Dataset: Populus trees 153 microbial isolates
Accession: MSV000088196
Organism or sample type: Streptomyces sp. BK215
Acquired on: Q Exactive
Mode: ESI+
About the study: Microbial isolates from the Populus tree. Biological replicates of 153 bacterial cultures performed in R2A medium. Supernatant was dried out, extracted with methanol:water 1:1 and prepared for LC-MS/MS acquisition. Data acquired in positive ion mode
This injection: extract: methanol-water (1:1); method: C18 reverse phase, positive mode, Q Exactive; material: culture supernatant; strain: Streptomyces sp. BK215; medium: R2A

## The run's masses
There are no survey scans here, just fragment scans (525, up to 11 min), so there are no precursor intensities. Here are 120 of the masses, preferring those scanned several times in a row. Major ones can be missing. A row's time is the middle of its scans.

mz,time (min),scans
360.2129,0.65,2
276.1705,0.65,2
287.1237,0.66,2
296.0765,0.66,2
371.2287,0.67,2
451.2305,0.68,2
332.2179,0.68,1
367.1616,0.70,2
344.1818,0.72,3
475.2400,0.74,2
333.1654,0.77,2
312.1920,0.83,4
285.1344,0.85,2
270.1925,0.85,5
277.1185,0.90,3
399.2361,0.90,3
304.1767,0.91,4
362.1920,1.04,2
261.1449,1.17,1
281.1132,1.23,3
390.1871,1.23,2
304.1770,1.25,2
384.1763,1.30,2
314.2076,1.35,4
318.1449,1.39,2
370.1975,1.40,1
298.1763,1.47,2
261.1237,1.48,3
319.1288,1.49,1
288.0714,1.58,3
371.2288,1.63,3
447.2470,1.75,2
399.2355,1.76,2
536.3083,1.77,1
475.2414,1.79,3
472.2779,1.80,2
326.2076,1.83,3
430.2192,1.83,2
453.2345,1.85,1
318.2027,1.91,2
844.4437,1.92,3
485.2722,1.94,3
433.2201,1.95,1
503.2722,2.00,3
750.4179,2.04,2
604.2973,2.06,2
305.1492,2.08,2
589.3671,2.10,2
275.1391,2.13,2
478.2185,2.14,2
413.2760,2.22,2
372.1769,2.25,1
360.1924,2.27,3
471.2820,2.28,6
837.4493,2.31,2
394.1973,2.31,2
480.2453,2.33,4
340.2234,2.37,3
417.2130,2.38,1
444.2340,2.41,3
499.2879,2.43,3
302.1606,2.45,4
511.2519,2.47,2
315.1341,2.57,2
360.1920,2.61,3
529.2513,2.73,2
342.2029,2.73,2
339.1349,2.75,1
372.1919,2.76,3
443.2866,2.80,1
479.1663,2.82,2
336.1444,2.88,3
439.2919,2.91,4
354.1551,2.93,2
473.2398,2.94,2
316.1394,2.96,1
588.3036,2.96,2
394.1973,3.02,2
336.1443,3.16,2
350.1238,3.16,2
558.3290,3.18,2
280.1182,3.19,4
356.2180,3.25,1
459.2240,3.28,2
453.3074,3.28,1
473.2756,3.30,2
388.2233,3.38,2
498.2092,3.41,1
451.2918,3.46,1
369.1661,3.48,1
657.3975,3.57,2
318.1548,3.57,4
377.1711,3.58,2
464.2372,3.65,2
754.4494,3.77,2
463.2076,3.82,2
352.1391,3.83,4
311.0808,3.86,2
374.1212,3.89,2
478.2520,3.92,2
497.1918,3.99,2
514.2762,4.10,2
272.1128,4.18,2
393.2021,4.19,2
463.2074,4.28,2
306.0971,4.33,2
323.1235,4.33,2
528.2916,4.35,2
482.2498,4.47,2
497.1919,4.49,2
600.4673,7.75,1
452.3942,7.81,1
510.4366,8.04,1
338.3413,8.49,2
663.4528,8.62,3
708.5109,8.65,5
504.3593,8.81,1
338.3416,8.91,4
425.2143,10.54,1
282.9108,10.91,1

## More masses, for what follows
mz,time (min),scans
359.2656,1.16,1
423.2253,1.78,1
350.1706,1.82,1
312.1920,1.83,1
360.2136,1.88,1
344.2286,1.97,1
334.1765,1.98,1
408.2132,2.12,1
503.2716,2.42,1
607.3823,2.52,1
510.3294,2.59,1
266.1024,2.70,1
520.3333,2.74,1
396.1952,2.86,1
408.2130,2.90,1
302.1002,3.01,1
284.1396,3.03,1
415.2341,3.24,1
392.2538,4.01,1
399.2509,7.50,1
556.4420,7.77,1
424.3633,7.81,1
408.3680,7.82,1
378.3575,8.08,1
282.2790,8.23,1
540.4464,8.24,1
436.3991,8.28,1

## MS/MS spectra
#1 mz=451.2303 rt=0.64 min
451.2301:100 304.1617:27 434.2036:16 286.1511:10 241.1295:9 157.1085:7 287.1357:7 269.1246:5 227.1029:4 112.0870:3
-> [M+H]+ of C20H30N6O6; a weak lead is Arg-Glu-Phe, NC(N)=NCCCC(N)C(=O)NC(CCC(=O)O)C(=O)NC(Cc1ccccc1)C(=O)O or something close to it.
Candidates for C20H30N6O6 [M+H]+, with the chance of each: Arg-Glu-Phe, NC(N)=NCCCC(N)C(=O)NC(CCC(=O)O)C(=O)NC(Cc1ccccc1)C(=O)O, p=22% | not listed, p=78%
Annotated peaks: m/z 112.0870 C5H10N3+ | m/z 157.1085 C6H13N4O+ | m/z 227.1029 C10H15N2O4+ | m/z 241.1295 C10H17N4O3+ | m/z 269.1246 C11H17N4O4+ (C9H14N2O2 lost) | m/z 286.1511 C11H20N5O4+ (C9H11NO2 lost) | m/z 287.1357 C11H19N4O5+ (C9H12N2O lost) | m/z 304.1617 C11H22N5O5+ (C9H9NO lost) | m/z 434.2036 C20H28N5O6+ (NH3 lost) | m/z 451.2301 C20H31N6O6+ precursor

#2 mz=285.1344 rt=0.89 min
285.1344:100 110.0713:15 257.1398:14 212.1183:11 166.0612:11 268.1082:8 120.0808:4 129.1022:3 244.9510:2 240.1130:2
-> [M+H]+ of C15H16N4O2; a weak lead is CYCLO(-HIS-PHE), O=C1NC(Cc2cnc[nH]2)C(=O)NC1Cc1ccccc1 or something close to it.
Annotated peaks: m/z 110.0713 C5H8N3+ (C10H9NO2 lost) | m/z 166.0612 C7H8N3O2+ (C8H9N lost) | m/z 212.1183 C13H14N3+ (C2H3NO2 lost) | m/z 240.1130 C14H14N3O+ (CH3NO lost) | m/z 257.1398 C14H17N4O+ (CO lost) | m/z 268.1082 C15H14N3O2+ (NH3 lost) | m/z 285.1344 C15H17N4O2+ precursor

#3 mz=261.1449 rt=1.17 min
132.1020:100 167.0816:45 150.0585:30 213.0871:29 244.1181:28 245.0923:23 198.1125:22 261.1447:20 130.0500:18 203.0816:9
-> [M+H]+ of C11H20N2O5; probably gamma-Glutamylleucine, CC(C)CC(NC(=O)CCC(N)C(=O)O)C(=O)O or a near isomer.
Candidates for C11H20N2O5 [M+H]+, with the chance of each: gamma-Glutamylleucine, CC(C)CC(NC(=O)CCC(N)C(=O)O)C(=O)O, p=28% | gamma-Glu-Ile, CCC(C)C(NC(=O)CCC(N)C(=O)O)C(=O)O, p=9% | not listed, p=63%
Annotated peaks: m/z 130.0500 C5H8NO3+ (C6H13NO2 lost) | m/z 132.1020 C6H14NO2+ (C5H7NO3 lost) | m/z 167.0816 C8H11N2O2+ | m/z 198.1125 C10H16NO3+ (CH5NO2 lost) | m/z 213.0871 C9H13N2O4+ | m/z 244.1181 C11H18NO5+ (NH3 lost) | m/z 261.1447 C11H21N2O5+ precursor

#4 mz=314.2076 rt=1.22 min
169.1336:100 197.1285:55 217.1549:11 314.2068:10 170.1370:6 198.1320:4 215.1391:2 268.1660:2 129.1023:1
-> [M+H]+ of C15H27N3O4; probably Pro-Val-Val, CC(C)C(NC(=O)C(NC(=O)C1CCCN1)C(C)C)C(=O)O or a near isomer.
Annotated peaks: m/z 169.1336 C9H17N2O+ (C6H11NO3 lost) | m/z 197.1285 C10H17N2O2+ (C5H11NO2 lost) | m/z 217.1549 C10H21N2O3+ (C5H7NO lost) | m/z 314.2068 C15H28N3O4+ precursor

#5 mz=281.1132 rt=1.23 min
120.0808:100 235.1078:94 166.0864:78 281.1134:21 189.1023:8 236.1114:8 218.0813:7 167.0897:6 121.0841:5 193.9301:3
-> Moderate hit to Asp-Phe, N(=C(O)C(N)CC(=O)O)C(Cc1ccccc1)C(=O)O; C13H16N2O5 as [M+H]+. The formula is firmer than the structure.
Annotated peaks: m/z 166.0864 C9H12NO2+ (C4H5NO3 lost) | m/z 235.1078 C12H15N2O3+ (CH2O2 lost) | m/z 281.1134 C13H17N2O5+ precursor

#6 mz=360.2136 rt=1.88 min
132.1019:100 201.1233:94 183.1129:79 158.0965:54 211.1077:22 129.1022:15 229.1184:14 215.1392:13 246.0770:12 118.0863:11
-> [M+H]+ of C16H29N3O6; a weak lead is Glu-Val-Leu, CC(C)CC(NC(=O)C(NC(=O)C(N)CCC(=O)O)C(C)C)C(=O)O or something close to it.
Annotated peaks: m/z 118.0863 C5H12NO2+ | m/z 132.1019 C6H14NO2+ | m/z 158.0965 C11H12N+ | m/z 183.1129 C9H15N2O2+ (C7H15NO4 lost) | m/z 201.1233 C9H17N2O3+ (C7H13NO3 lost) | m/z 211.1077 C10H15N2O3+ (C6H15NO3 lost) | m/z 215.1392 C10H19N2O3+ (C6H11NO3 lost) | m/z 229.1184 C10H17N2O4+ (C6H13NO2 lost)

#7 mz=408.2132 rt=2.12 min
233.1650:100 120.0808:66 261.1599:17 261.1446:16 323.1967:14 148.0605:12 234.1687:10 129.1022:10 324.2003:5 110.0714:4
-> [M+H]+ of C20H29N3O6; a weak lead is Phe-Leu-Glu, CC(C)CC(NC(=O)C(N)Cc1ccccc1)C(=O)NC(CCC(=O)O)C(=O)O or something close to it. Likely class: Polypeptides.
Candidates for C20H29N3O6 [M+H]+, with the chance of each: Phe-Leu-Glu, CC(C)CC(NC(=O)C(N)Cc1ccccc1)C(=O)NC(CCC(=O)O)C(=O)O, p=15% | Phe-Ile-Glu, CCC(C)C(NC(=O)C(N)Cc1ccccc1)C(=O)NC(CCC(=O)O)C(=O)O, p=11% | Ile-Phe-Glu, CCC(C)C(N)C(=O)NC(Cc1ccccc1)C(=O)NC(CCC(=O)O)C(=O)O, p=3% | not listed, p=71%
Annotated peaks: m/z 110.0714 C5H8N3+ | m/z 148.0605 C5H10NO4+ | m/z 233.1650 C14H21N2O+ (C6H9NO5 lost) | m/z 261.1446 C11H21N2O5+ (C9H9NO lost) | m/z 261.1599 C15H21N2O2+ (C5H9NO4 lost) | m/z 323.1967 C17H27N2O4+ (C3H3NO2 lost)

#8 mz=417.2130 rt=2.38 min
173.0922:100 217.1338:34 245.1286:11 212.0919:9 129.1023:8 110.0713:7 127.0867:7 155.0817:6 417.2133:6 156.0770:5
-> [M+H]+ of C21H28N4O5; a weak lead is O=C(O)CNC(=O)C1CCCN1C(=O)C(Cc1ccccc1)NC(=O)C1CCCN1 or something close to it.
Annotated peaks: m/z 110.0713 C5H8N3+ | m/z 127.0867 C6H11N2O+ | m/z 155.0817 C7H11N2O2+ | m/z 156.0770 C6H10N3O2+ | m/z 173.0922 C7H13N2O3+ | m/z 212.0919 C10H14NO4+ | m/z 217.1338 C13H17N2O+ | m/z 245.1286 C14H17N2O2+ (C7H12N2O3 lost) | m/z 417.2133 C21H29N4O5+ precursor

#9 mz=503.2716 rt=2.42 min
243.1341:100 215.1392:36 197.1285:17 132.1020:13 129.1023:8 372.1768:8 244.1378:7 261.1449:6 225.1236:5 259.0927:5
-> [M+H]+ of C22H38N4O9; a weak lead is CC(C)CC(N)C(=O)NC(CCC(=O)O)C(=O)NC(CCC(=O)O)C(=O)NC(CC(C)C)C(=O)O or something close to it. Likely class: Polypeptides.
Candidates for C22H38N4O9 [M+H]+, with the chance of each: CC(C)CC(N)C(=O)NC(CCC(=O)O)C(=O)NC(CCC(=O)O)C(=O)NC(CC(C)C)C(=O)O, p=16% | not listed, p=84%
Annotated peaks: m/z 132.1020 C6H14NO2+ | m/z 197.1285 C10H17N2O2+ | m/z 215.1392 C10H19N2O3+ | m/z 225.1236 C11H17N2O3+ | m/z 243.1341 C11H19N2O4+ | m/z 259.0927 C10H15N2O6+ | m/z 261.1449 C11H21N2O5+ | m/z 372.1768 C16H26N3O7+ (C6H13NO2 lost)

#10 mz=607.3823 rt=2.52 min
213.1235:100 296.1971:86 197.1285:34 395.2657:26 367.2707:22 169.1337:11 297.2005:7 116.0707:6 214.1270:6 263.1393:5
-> [M+H]+ of C30H50N6O7; a weak lead is CC(C)C(NC(=O)C1CCCN1)C(=O)NC(C(=O)NC(C(=O)N1CCCC1C(=O)N1CCCC1C(=O)O)C(C)C)C(C)C or something close to it. Likely class: Polypeptides.
Annotated peaks: m/z 116.0707 C5H10NO2+ | m/z 169.1337 C9H17N2O+ | m/z 197.1285 C10H17N2O2+ | m/z 213.1235 C10H17N2O3+ | m/z 263.1393 C14H19N2O3+ | m/z 296.1971 C15H26N3O3+ | m/z 395.2657 C20H35N4O4+

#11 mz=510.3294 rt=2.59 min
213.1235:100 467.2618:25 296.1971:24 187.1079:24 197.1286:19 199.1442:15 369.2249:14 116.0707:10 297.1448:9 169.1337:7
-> [M+H]+ of C25H43N5O6; a weak lead is CC(C)C(N)C(=O)NC(C(=O)NC(C(=O)N1CCCC1C(=O)N1CCCC1C(=O)O)C(C)C)C(C)C or something close to it. Likely class: Polypeptides.
Candidates for C25H43N5O6 [M+H]+, with the chance of each: CC(C)C(N)C(=O)NC(C(=O)NC(C(=O)N1CCCC1C(=O)N1CCCC1C(=O)O)C(C)C)C(C)C, p=27% | not listed, p=73%
Annotated peaks: m/z 116.0707 C5H10NO2+ | m/z 169.1337 C9H17N2O+ | m/z 187.1079 C8H15N2O3+ | m/z 197.1286 C10H17N2O2+ | m/z 199.1442 C10H19N2O2+ | m/z 213.1235 C10H17N2O3+ | m/z 296.1971 C15H26N3O3+ | m/z 297.1448 C14H21N2O5+ | m/z 369.2249 C18H31N3O5+•

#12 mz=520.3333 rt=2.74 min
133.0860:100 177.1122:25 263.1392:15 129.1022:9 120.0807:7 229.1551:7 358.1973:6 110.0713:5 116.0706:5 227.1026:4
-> [M+NH4]+ of C22H46O12; probably undecaethylene glycol, OCCOCCOCCOCCOCCOCCOCCOCCOCCOCCOCCO or a near isomer. Likely class: Organooxygen compounds.
Candidates for C22H46O12 [M+NH4]+, with the chance of each: undecaethylene glycol, OCCOCCOCCOCCOCCOCCOCCOCCOCCOCCOCCO, p=37% | not listed, p=63%
Annotated peaks: m/z 133.0860 C6H13O3+ | m/z 177.1122 C8H17O4+

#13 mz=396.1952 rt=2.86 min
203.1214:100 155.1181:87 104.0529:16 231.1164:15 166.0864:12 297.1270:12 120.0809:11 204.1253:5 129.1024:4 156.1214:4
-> [M+H]+ of C19H29N3O4S; probably Val-Met-Phe, CSCCC(NC(=O)C(N)C(C)C)C(=O)NC(Cc1ccccc1)C(=O)O or a near isomer. Likely class: Polypeptides.
Annotated peaks: m/z 104.0529 C4H10NS+ | m/z 155.1181 C8H15N2O+ | m/z 166.0864 C9H12NO2+ | m/z 203.1214 C9H19N2OS+ (C10H11NO3 lost) | m/z 297.1270 C14H21N2O3S+ (C5H9NO lost)

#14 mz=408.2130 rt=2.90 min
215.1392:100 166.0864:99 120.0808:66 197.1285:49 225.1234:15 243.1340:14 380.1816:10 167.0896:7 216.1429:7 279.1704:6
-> [M+H]+ of C20H29N3O6; a weak lead is Glu-Leu-Phe, CC(C)CC(NC(=O)C(N)CCC(=O)O)C(=O)NC(Cc1ccccc1)C(=O)O or something close to it. Likely class: Polypeptides.
Candidates for C20H29N3O6 [M+H]+, with the chance of each: Glu-Leu-Phe, CC(C)CC(NC(=O)C(N)CCC(=O)O)C(=O)NC(Cc1ccccc1)C(=O)O, p=27% | not listed, p=73%
Annotated peaks: m/z 166.0864 C9H12NO2+ | m/z 197.1285 C10H17N2O2+ | m/z 215.1392 C10H19N2O3+ (C10H11NO3 lost) | m/z 225.1234 C11H17N2O3+ (C9H13NO3 lost) | m/z 243.1340 C11H19N2O4+ (C9H11NO2 lost) | m/z 279.1704 C15H23N2O3+ (C5H7NO3 lost) | m/z 380.1816 C18H26N3O6+ (C2H4 lost)

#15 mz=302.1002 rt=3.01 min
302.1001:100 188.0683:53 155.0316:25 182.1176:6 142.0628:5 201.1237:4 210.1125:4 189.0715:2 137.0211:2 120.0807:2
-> [M+Na]+ of C14H17NO5; a weak lead is 5-[[(1S)-1-carboxy-2-phenylethyl]amino]-5-oxopentanoic acid, O=C(O)CCCC(=O)NC(Cc1ccccc1)C(=O)O or something close to it.
Candidates for C14H17NO5 [M+Na]+, with the chance of each: 5-[[(1S)-1-carboxy-2-phenylethyl]amino]-5-oxopentanoic acid, O=C(O)CCCC(=O)NC(Cc1ccccc1)C(=O)O, p=10% | not listed, p=90%
Annotated peaks: m/z 142.0628 C8H9NNa+ (C6H8O5 lost) | m/z 155.0316 C5H8NaO4+ (C9H9NO lost) | m/z 182.1176 C10H16NO2+ (C4HNaO3 lost) | m/z 188.0683 C9H11NNaO2+ (C5H6O3 lost) | m/z 210.1125 C11H16NO3+ (C3HNaO2 lost) | m/z 302.1001 C14H17NNaO5+ precursor

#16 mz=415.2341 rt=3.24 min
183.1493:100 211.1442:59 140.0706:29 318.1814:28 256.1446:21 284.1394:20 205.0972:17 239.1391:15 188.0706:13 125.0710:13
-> [M+H]+ of C22H30N4O4; a weak lead is CC(C)CC(NC(=O)C1CCCN1)C(=O)NC(Cc1c[nH]c2ccccc12)C(=O)O or something close to it.
Annotated peaks: m/z 125.0710 C6H9N2O+ | m/z 140.0706 C7H10NO2+ | m/z 183.1493 C10H19N2O+ | m/z 188.0706 C11H10NO2+ | m/z 205.0972 C11H13N2O2+ | m/z 211.1442 C11H19N2O2+ | m/z 239.1391 C12H19N2O3+ (C10H12N2O lost) | m/z 256.1446 C15H18N3O+ (C7H13NO3 lost) | m/z 284.1394 C16H18N3O2+ (C6H13NO2 lost) | m/z 318.1814 C17H24N3O3+ (C5H7NO lost)

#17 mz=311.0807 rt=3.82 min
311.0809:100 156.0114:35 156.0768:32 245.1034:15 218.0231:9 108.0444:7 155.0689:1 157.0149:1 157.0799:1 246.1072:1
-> Level 2: Sulfadimethoxine | C12H14N4O4S | [M+H]+ | COc1cc(NS(=O)(=O)c2ccc(N)cc2)nc(OC)n1.
Annotated peaks: m/z 108.0444 C6H6NO+ | m/z 156.0114 C6H6NO2S+ from *S(=O)(=O)c1ccc(N)cc1 | m/z 156.0768 C6H10N3O2+ from *Nc1cc(OC)nc(OC)n1 | m/z 218.0231 C6H8N3O4S+ from *S(=O)(=O)Nc1cc(OC)nc(OC)n1 | m/z 245.1034 C12H13N4O2+ (H2O2S lost) | m/z 311.0809 C12H15N4O4S+ precursor

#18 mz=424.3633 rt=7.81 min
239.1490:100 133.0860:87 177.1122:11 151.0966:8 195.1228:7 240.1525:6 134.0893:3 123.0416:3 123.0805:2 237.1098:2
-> [M+NH4]+ of C22H46O6; probably Laureth-5, CCCCCCCCCCCCOCCOCCOCCOCCOCCO or a near isomer.
Candidates for C22H46O6 [M+NH4]+, with the chance of each: Laureth-5, CCCCCCCCCCCCOCCOCCOCCOCCOCCO, p=44% | CCCCCCCCCCC(C)OCCOCCOCCOCCOCCO, p=17% | CCCCCCCCCC(CC)OCCOCCOCCOCCOCCO, p=4% | CCCCCCCC(CCCC)OCCOCCOCCOCCOCCO, p=3% | not listed, p=32%
Annotated peaks: m/z 151.0966 C6H15O4+ | m/z 195.1228 C8H19O5+ | m/z 239.1490 C10H23O6+ (C12H27N lost)

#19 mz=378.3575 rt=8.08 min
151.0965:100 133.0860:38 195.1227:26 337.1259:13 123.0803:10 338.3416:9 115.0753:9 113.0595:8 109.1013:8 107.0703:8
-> [M+NH4]+ of C21H44O4; a weak lead is 2-[2-(2-pentadecoxyethoxy)ethoxy]ethanol, CCCCCCCCCCCCCCCOCCOCCOCCO or something close to it.
Annotated peaks: m/z 107.0703 C4H11O3+ | m/z 109.1013 C8H13+ | m/z 113.0595 C6H9O2+ | m/z 115.0753 C6H11O2+ | m/z 123.0803 C8H11O+ | m/z 151.0965 C6H15O4+

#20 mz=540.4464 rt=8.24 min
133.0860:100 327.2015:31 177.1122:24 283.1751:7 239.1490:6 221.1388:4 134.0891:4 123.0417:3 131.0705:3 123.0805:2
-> [M+NH4]+ of C28H58O8; a weak lead is CCCCCCCCCCCCCCOCCOCCOCCOCCOCCOCCOCCO or something close to it.
Annotated peaks: m/z 239.1490 C10H23O6+ | m/z 283.1751 C12H27O7+ | m/z 327.2015 C14H31O8+

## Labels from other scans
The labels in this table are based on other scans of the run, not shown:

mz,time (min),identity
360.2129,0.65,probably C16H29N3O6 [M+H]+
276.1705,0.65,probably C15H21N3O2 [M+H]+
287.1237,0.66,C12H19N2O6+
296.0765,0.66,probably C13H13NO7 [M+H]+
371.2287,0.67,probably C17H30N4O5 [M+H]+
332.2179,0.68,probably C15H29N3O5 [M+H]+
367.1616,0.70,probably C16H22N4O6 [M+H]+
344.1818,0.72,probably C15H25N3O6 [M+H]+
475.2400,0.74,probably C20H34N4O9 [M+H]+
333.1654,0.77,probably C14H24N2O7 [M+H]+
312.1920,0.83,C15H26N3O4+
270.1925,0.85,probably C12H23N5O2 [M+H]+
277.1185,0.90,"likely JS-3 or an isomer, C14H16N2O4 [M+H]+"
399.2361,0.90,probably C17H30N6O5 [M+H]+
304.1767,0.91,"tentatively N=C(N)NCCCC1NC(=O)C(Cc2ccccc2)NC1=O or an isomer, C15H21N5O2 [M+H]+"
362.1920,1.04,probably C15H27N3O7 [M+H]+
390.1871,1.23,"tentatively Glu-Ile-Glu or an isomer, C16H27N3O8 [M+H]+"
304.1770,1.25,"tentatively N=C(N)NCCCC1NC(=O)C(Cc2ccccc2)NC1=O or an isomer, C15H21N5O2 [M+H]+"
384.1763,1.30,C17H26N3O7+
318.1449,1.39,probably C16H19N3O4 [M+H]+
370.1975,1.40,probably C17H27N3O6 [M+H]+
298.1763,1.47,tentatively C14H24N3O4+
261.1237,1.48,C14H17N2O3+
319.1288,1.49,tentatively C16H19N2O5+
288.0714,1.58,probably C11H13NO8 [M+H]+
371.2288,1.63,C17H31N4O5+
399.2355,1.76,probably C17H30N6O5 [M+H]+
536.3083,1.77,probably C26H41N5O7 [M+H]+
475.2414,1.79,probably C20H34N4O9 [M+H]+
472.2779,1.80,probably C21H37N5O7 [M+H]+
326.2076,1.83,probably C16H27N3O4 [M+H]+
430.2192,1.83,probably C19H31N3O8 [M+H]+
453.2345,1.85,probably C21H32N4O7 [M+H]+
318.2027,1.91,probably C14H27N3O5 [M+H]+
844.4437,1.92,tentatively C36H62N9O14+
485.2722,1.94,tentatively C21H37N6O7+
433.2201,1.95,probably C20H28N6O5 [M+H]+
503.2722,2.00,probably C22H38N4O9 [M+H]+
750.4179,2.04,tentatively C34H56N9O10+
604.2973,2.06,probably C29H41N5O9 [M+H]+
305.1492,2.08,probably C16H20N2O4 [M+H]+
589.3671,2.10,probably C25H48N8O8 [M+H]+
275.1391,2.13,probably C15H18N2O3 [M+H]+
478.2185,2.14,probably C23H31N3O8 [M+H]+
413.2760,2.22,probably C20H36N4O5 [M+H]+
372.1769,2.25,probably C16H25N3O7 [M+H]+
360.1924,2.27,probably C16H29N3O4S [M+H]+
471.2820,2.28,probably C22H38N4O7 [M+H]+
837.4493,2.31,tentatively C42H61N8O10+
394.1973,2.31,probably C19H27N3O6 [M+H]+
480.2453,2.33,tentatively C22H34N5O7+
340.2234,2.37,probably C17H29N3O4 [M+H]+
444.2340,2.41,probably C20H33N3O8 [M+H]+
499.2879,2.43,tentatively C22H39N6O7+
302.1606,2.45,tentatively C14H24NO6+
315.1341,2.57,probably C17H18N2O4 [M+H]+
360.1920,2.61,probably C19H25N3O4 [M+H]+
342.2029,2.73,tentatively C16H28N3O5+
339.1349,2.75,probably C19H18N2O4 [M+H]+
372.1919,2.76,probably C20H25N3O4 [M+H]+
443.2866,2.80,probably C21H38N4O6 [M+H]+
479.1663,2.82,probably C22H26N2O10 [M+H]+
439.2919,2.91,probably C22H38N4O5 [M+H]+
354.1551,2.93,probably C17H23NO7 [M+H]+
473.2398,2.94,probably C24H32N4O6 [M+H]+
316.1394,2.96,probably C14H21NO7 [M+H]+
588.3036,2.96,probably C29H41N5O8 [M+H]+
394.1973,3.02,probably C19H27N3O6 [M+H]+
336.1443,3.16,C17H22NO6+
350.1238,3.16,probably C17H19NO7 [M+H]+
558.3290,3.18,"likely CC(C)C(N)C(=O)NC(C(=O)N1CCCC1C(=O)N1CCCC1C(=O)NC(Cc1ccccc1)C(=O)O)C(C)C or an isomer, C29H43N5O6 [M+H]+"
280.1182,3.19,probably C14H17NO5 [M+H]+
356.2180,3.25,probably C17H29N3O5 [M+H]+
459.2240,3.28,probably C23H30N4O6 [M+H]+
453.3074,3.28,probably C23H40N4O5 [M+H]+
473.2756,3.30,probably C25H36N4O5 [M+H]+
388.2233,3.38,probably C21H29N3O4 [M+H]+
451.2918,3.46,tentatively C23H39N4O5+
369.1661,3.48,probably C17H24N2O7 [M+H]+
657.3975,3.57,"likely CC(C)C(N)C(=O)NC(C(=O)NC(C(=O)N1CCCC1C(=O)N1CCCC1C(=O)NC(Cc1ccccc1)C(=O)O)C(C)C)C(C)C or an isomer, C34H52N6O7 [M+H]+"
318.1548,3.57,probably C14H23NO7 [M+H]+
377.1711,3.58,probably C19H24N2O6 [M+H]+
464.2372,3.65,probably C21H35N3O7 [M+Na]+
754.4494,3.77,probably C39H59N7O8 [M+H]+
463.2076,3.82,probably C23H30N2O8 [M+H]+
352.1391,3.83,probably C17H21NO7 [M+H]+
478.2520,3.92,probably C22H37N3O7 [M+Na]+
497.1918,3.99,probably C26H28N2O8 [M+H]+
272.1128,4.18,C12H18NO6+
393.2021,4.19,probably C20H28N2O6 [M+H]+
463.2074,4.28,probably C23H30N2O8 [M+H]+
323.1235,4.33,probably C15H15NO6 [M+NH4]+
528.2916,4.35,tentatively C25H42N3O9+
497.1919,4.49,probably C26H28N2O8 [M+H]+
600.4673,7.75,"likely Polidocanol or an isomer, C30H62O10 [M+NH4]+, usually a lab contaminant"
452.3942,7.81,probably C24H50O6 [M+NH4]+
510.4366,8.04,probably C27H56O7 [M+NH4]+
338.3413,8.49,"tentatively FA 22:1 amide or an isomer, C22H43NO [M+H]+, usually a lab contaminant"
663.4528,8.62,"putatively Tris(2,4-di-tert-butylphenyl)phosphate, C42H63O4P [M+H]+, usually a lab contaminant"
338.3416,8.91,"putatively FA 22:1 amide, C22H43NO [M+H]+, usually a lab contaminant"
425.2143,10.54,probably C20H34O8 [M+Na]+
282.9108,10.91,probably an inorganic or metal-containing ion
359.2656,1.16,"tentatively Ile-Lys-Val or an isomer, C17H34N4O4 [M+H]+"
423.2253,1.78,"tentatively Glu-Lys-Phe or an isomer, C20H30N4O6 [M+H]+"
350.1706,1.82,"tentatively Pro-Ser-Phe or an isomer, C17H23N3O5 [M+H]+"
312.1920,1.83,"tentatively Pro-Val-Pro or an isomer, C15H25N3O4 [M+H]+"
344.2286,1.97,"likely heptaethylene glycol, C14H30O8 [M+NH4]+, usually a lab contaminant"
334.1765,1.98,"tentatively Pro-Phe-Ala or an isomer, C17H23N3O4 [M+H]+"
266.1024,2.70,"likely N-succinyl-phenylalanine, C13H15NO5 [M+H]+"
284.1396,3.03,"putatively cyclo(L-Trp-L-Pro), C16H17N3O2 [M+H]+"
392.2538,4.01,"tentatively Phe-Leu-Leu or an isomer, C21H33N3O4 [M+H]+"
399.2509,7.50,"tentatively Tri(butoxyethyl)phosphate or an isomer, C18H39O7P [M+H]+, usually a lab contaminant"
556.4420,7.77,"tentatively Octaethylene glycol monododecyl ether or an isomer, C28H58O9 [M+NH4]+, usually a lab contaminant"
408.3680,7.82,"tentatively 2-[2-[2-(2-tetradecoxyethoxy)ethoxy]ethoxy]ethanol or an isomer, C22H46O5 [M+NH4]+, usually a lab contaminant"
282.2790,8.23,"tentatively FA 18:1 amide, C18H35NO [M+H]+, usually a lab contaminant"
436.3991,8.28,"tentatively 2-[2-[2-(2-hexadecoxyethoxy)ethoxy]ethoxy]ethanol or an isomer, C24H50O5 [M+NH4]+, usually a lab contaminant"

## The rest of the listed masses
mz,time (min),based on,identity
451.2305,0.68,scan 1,"tentatively Arg-Glu-Phe or an isomer, C20H30N6O6 [M+H]+"
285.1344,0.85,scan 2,"tentatively CYCLO(-HIS-PHE) or an isomer, C15H16N4O2 [M+H]+"
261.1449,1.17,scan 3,"likely gamma-Glutamylleucine or an isomer, C11H20N2O5 [M+H]+"
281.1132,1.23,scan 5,"tentatively Asp-Phe or an isomer, C13H16N2O5 [M+H]+"
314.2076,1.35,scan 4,"likely Pro-Val-Val or an isomer, C15H27N3O4 [M+H]+"
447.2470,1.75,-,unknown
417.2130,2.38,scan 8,"tentatively O=C(O)CNC(=O)C1CCCN1C(=O)C(Cc1ccccc1)NC(=O)C1CCCN1 or an isomer, C21H28N4O5 [M+H]+"
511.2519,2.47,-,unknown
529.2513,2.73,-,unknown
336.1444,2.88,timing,probably [M+H-H2O]+ of the molecule that gives 354.1551 (C17H23NO7)
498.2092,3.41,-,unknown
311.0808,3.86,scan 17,"putatively Sulfadimethoxine, C12H14N4O4S [M+H]+, often an added standard"
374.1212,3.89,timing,probably [M+Na]+ of the molecule that gives 352.1391 (C17H21NO7)
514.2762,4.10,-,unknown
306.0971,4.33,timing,probably [M+H]+ of the molecule that gives 323.1235 (C15H15NO6)
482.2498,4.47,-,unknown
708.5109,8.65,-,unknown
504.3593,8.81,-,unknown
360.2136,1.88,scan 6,"tentatively Glu-Val-Leu or an isomer, C16H29N3O6 [M+H]+"
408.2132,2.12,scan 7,"tentatively Phe-Leu-Glu or an isomer, C20H29N3O6 [M+H]+"
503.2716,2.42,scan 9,"tentatively CC(C)CC(N)C(=O)NC(CCC(=O)O)C(=O)NC(CCC(=O)O)C(=O)NC(CC(C)C)C(=O)O or an isomer, C22H38N4O9 [M+H]+"
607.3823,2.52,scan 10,"tentatively CC(C)C(NC(=O)C1CCCN1)C(=O)NC(C(=O)NC(C(=O)N1CCCC1C(=O)N1CCCC1C(=O)O)C(C)C)C(C)C or an isomer, C30H50N6O7 [M+H]+"
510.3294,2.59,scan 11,"tentatively CC(C)C(N)C(=O)NC(C(=O)NC(C(=O)N1CCCC1C(=O)N1CCCC1C(=O)O)C(C)C)C(C)C or an isomer, C25H43N5O6 [M+H]+"
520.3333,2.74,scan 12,"likely undecaethylene glycol or an isomer, C22H46O12 [M+NH4]+, usually a lab contaminant"
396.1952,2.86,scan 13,"likely Val-Met-Phe or an isomer, C19H29N3O4S [M+H]+"
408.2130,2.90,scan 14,"tentatively Glu-Leu-Phe or an isomer, C20H29N3O6 [M+H]+"
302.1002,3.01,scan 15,"tentatively 5-[[(1S)-1-carboxy-2-phenylethyl]amino]-5-oxopentanoic acid or an isomer, C14H17NO5 [M+Na]+"
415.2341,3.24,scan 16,"tentatively CC(C)CC(NC(=O)C1CCCN1)C(=O)NC(Cc1c[nH]c2ccccc12)C(=O)O or an isomer, C22H30N4O4 [M+H]+"
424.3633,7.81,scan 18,"likely Laureth-5 or an isomer, C22H46O6 [M+NH4]+, usually a lab contaminant"
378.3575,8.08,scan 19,"tentatively 2-[2-(2-pentadecoxyethoxy)ethoxy]ethanol or an isomer, C21H44O4 [M+NH4]+, usually a lab contaminant"
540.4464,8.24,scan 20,"tentatively CCCCCCCCCCCCCCOCCOCCOCCOCCOCCOCCOCCO or an isomer, C28H58O8 [M+NH4]+, usually a lab contaminant"

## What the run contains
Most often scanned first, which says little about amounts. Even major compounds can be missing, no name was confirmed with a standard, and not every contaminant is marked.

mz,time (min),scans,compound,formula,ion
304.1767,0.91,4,tentatively N=C(N)NCCCC1NC(=O)C(Cc2ccccc2)NC1=O or an isomer,C15H21N5O2,[M+H]+
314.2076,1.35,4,likely Pro-Val-Val or an isomer,C15H27N3O4,[M+H]+
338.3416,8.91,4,"putatively FA 22:1 amide, usually a lab contaminant",C22H43NO,[M+H]+
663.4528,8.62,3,"putatively Tris(2,4-di-tert-butylphenyl)phosphate, usually a lab contaminant",C42H63O4P,[M+H]+
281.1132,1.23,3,tentatively Asp-Phe or an isomer,C13H16N2O5,[M+H]+
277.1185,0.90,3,likely JS-3 or an isomer,C14H16N2O4,[M+H]+
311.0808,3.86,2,"putatively Sulfadimethoxine, often an added standard",C12H14N4O4S,[M+H]+
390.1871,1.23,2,tentatively Glu-Ile-Glu or an isomer,C16H27N3O8,[M+H]+
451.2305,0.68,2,tentatively Arg-Glu-Phe or an isomer,C20H30N6O6,[M+H]+
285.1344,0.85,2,tentatively CYCLO(-HIS-PHE) or an isomer,C15H16N4O2,[M+H]+
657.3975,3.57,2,likely CC(C)C(N)C(=O)NC(C(=O)NC(C(=O)N1CCCC1C(=O)N1CCCC1C(=O)NC(Cc1ccccc1)C(=O)O)C(C)C)C(C)C or an isomer,C34H52N6O7,[M+H]+
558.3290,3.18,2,likely CC(C)C(N)C(=O)NC(C(=O)N1CCCC1C(=O)N1CCCC1C(=O)NC(Cc1ccccc1)C(=O)O)C(C)C or an isomer,C29H43N5O6,[M+H]+
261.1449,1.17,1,likely gamma-Glutamylleucine or an isomer,C11H20N2O5,[M+H]+
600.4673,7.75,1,"likely Polidocanol or an isomer, usually a lab contaminant",C30H62O10,[M+NH4]+
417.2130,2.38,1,tentatively O=C(O)CNC(=O)C1CCCN1C(=O)C(Cc1ccccc1)NC(=O)C1CCCN1 or an isomer,C21H28N4O5,[M+H]+
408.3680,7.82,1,"tentatively 2-[2-[2-(2-tetradecoxyethoxy)ethoxy]ethoxy]ethanol or an isomer, usually a lab contaminant",C22H46O5,[M+NH4]+
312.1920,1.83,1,tentatively Pro-Val-Pro or an isomer,C15H25N3O4,[M+H]+
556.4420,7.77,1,"tentatively Octaethylene glycol monododecyl ether or an isomer, usually a lab contaminant",C28H58O9,[M+NH4]+
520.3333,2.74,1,"likely undecaethylene glycol or an isomer, usually a lab contaminant",C22H46O12,[M+NH4]+
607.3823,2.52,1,tentatively CC(C)C(NC(=O)C1CCCN1)C(=O)NC(C(=O)NC(C(=O)N1CCCC1C(=O)N1CCCC1C(=O)O)C(C)C)C(C)C or an isomer,C30H50N6O7,[M+H]+
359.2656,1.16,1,tentatively Ile-Lys-Val or an isomer,C17H34N4O4,[M+H]+
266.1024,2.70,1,likely N-succinyl-phenylalanine,C13H15NO5,[M+H]+
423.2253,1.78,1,tentatively Glu-Lys-Phe or an isomer,C20H30N4O6,[M+H]+
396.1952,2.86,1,likely Val-Met-Phe or an isomer,C19H29N3O4S,[M+H]+
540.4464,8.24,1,"tentatively CCCCCCCCCCCCCCOCCOCCOCCOCCOCCOCCOCCO or an isomer, usually a lab contaminant",C28H58O8,[M+NH4]+
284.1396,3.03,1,putatively cyclo(L-Trp-L-Pro),C16H17N3O2,[M+H]+
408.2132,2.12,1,tentatively Phe-Leu-Glu or an isomer,C20H29N3O6,[M+H]+
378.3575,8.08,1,"tentatively 2-[2-(2-pentadecoxyethoxy)ethoxy]ethanol or an isomer, usually a lab contaminant",C21H44O4,[M+NH4]+
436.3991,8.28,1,"tentatively 2-[2-[2-(2-hexadecoxyethoxy)ethoxy]ethoxy]ethanol or an isomer, usually a lab contaminant",C24H50O5,[M+NH4]+
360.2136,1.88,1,tentatively Glu-Val-Leu or an isomer,C16H29N3O6,[M+H]+
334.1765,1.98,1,tentatively Pro-Phe-Ala or an isomer,C17H23N3O4,[M+H]+
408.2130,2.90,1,tentatively Glu-Leu-Phe or an isomer,C20H29N3O6,[M+H]+
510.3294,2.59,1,tentatively CC(C)C(N)C(=O)NC(C(=O)NC(C(=O)N1CCCC1C(=O)N1CCCC1C(=O)O)C(C)C)C(C)C or an isomer,C25H43N5O6,[M+H]+
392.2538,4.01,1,tentatively Phe-Leu-Leu or an isomer,C21H33N3O4,[M+H]+
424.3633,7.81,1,"likely Laureth-5 or an isomer, usually a lab contaminant",C22H46O6,[M+NH4]+
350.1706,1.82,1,tentatively Pro-Ser-Phe or an isomer,C17H23N3O5,[M+H]+
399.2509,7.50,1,"tentatively Tri(butoxyethyl)phosphate or an isomer, usually a lab contaminant",C18H39O7P,[M+H]+
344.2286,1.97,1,"likely heptaethylene glycol, usually a lab contaminant",C14H30O8,[M+NH4]+
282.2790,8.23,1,"tentatively FA 18:1 amide, usually a lab contaminant",C18H35NO,[M+H]+
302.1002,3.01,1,tentatively 5-[[(1S)-1-carboxy-2-phenylethyl]amino]-5-oxopentanoic acid or an isomer,C14H17NO5,[M+Na]+
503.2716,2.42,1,tentatively CC(C)CC(N)C(=O)NC(CCC(=O)O)C(=O)NC(CCC(=O)O)C(=O)NC(CC(C)C)C(=O)O or an isomer,C22H38N4O9,[M+H]+
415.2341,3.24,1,tentatively CC(C)CC(NC(=O)C1CCCN1)C(=O)NC(Cc1c[nH]c2ccccc12)C(=O)O or an isomer,C22H30N4O4,[M+H]+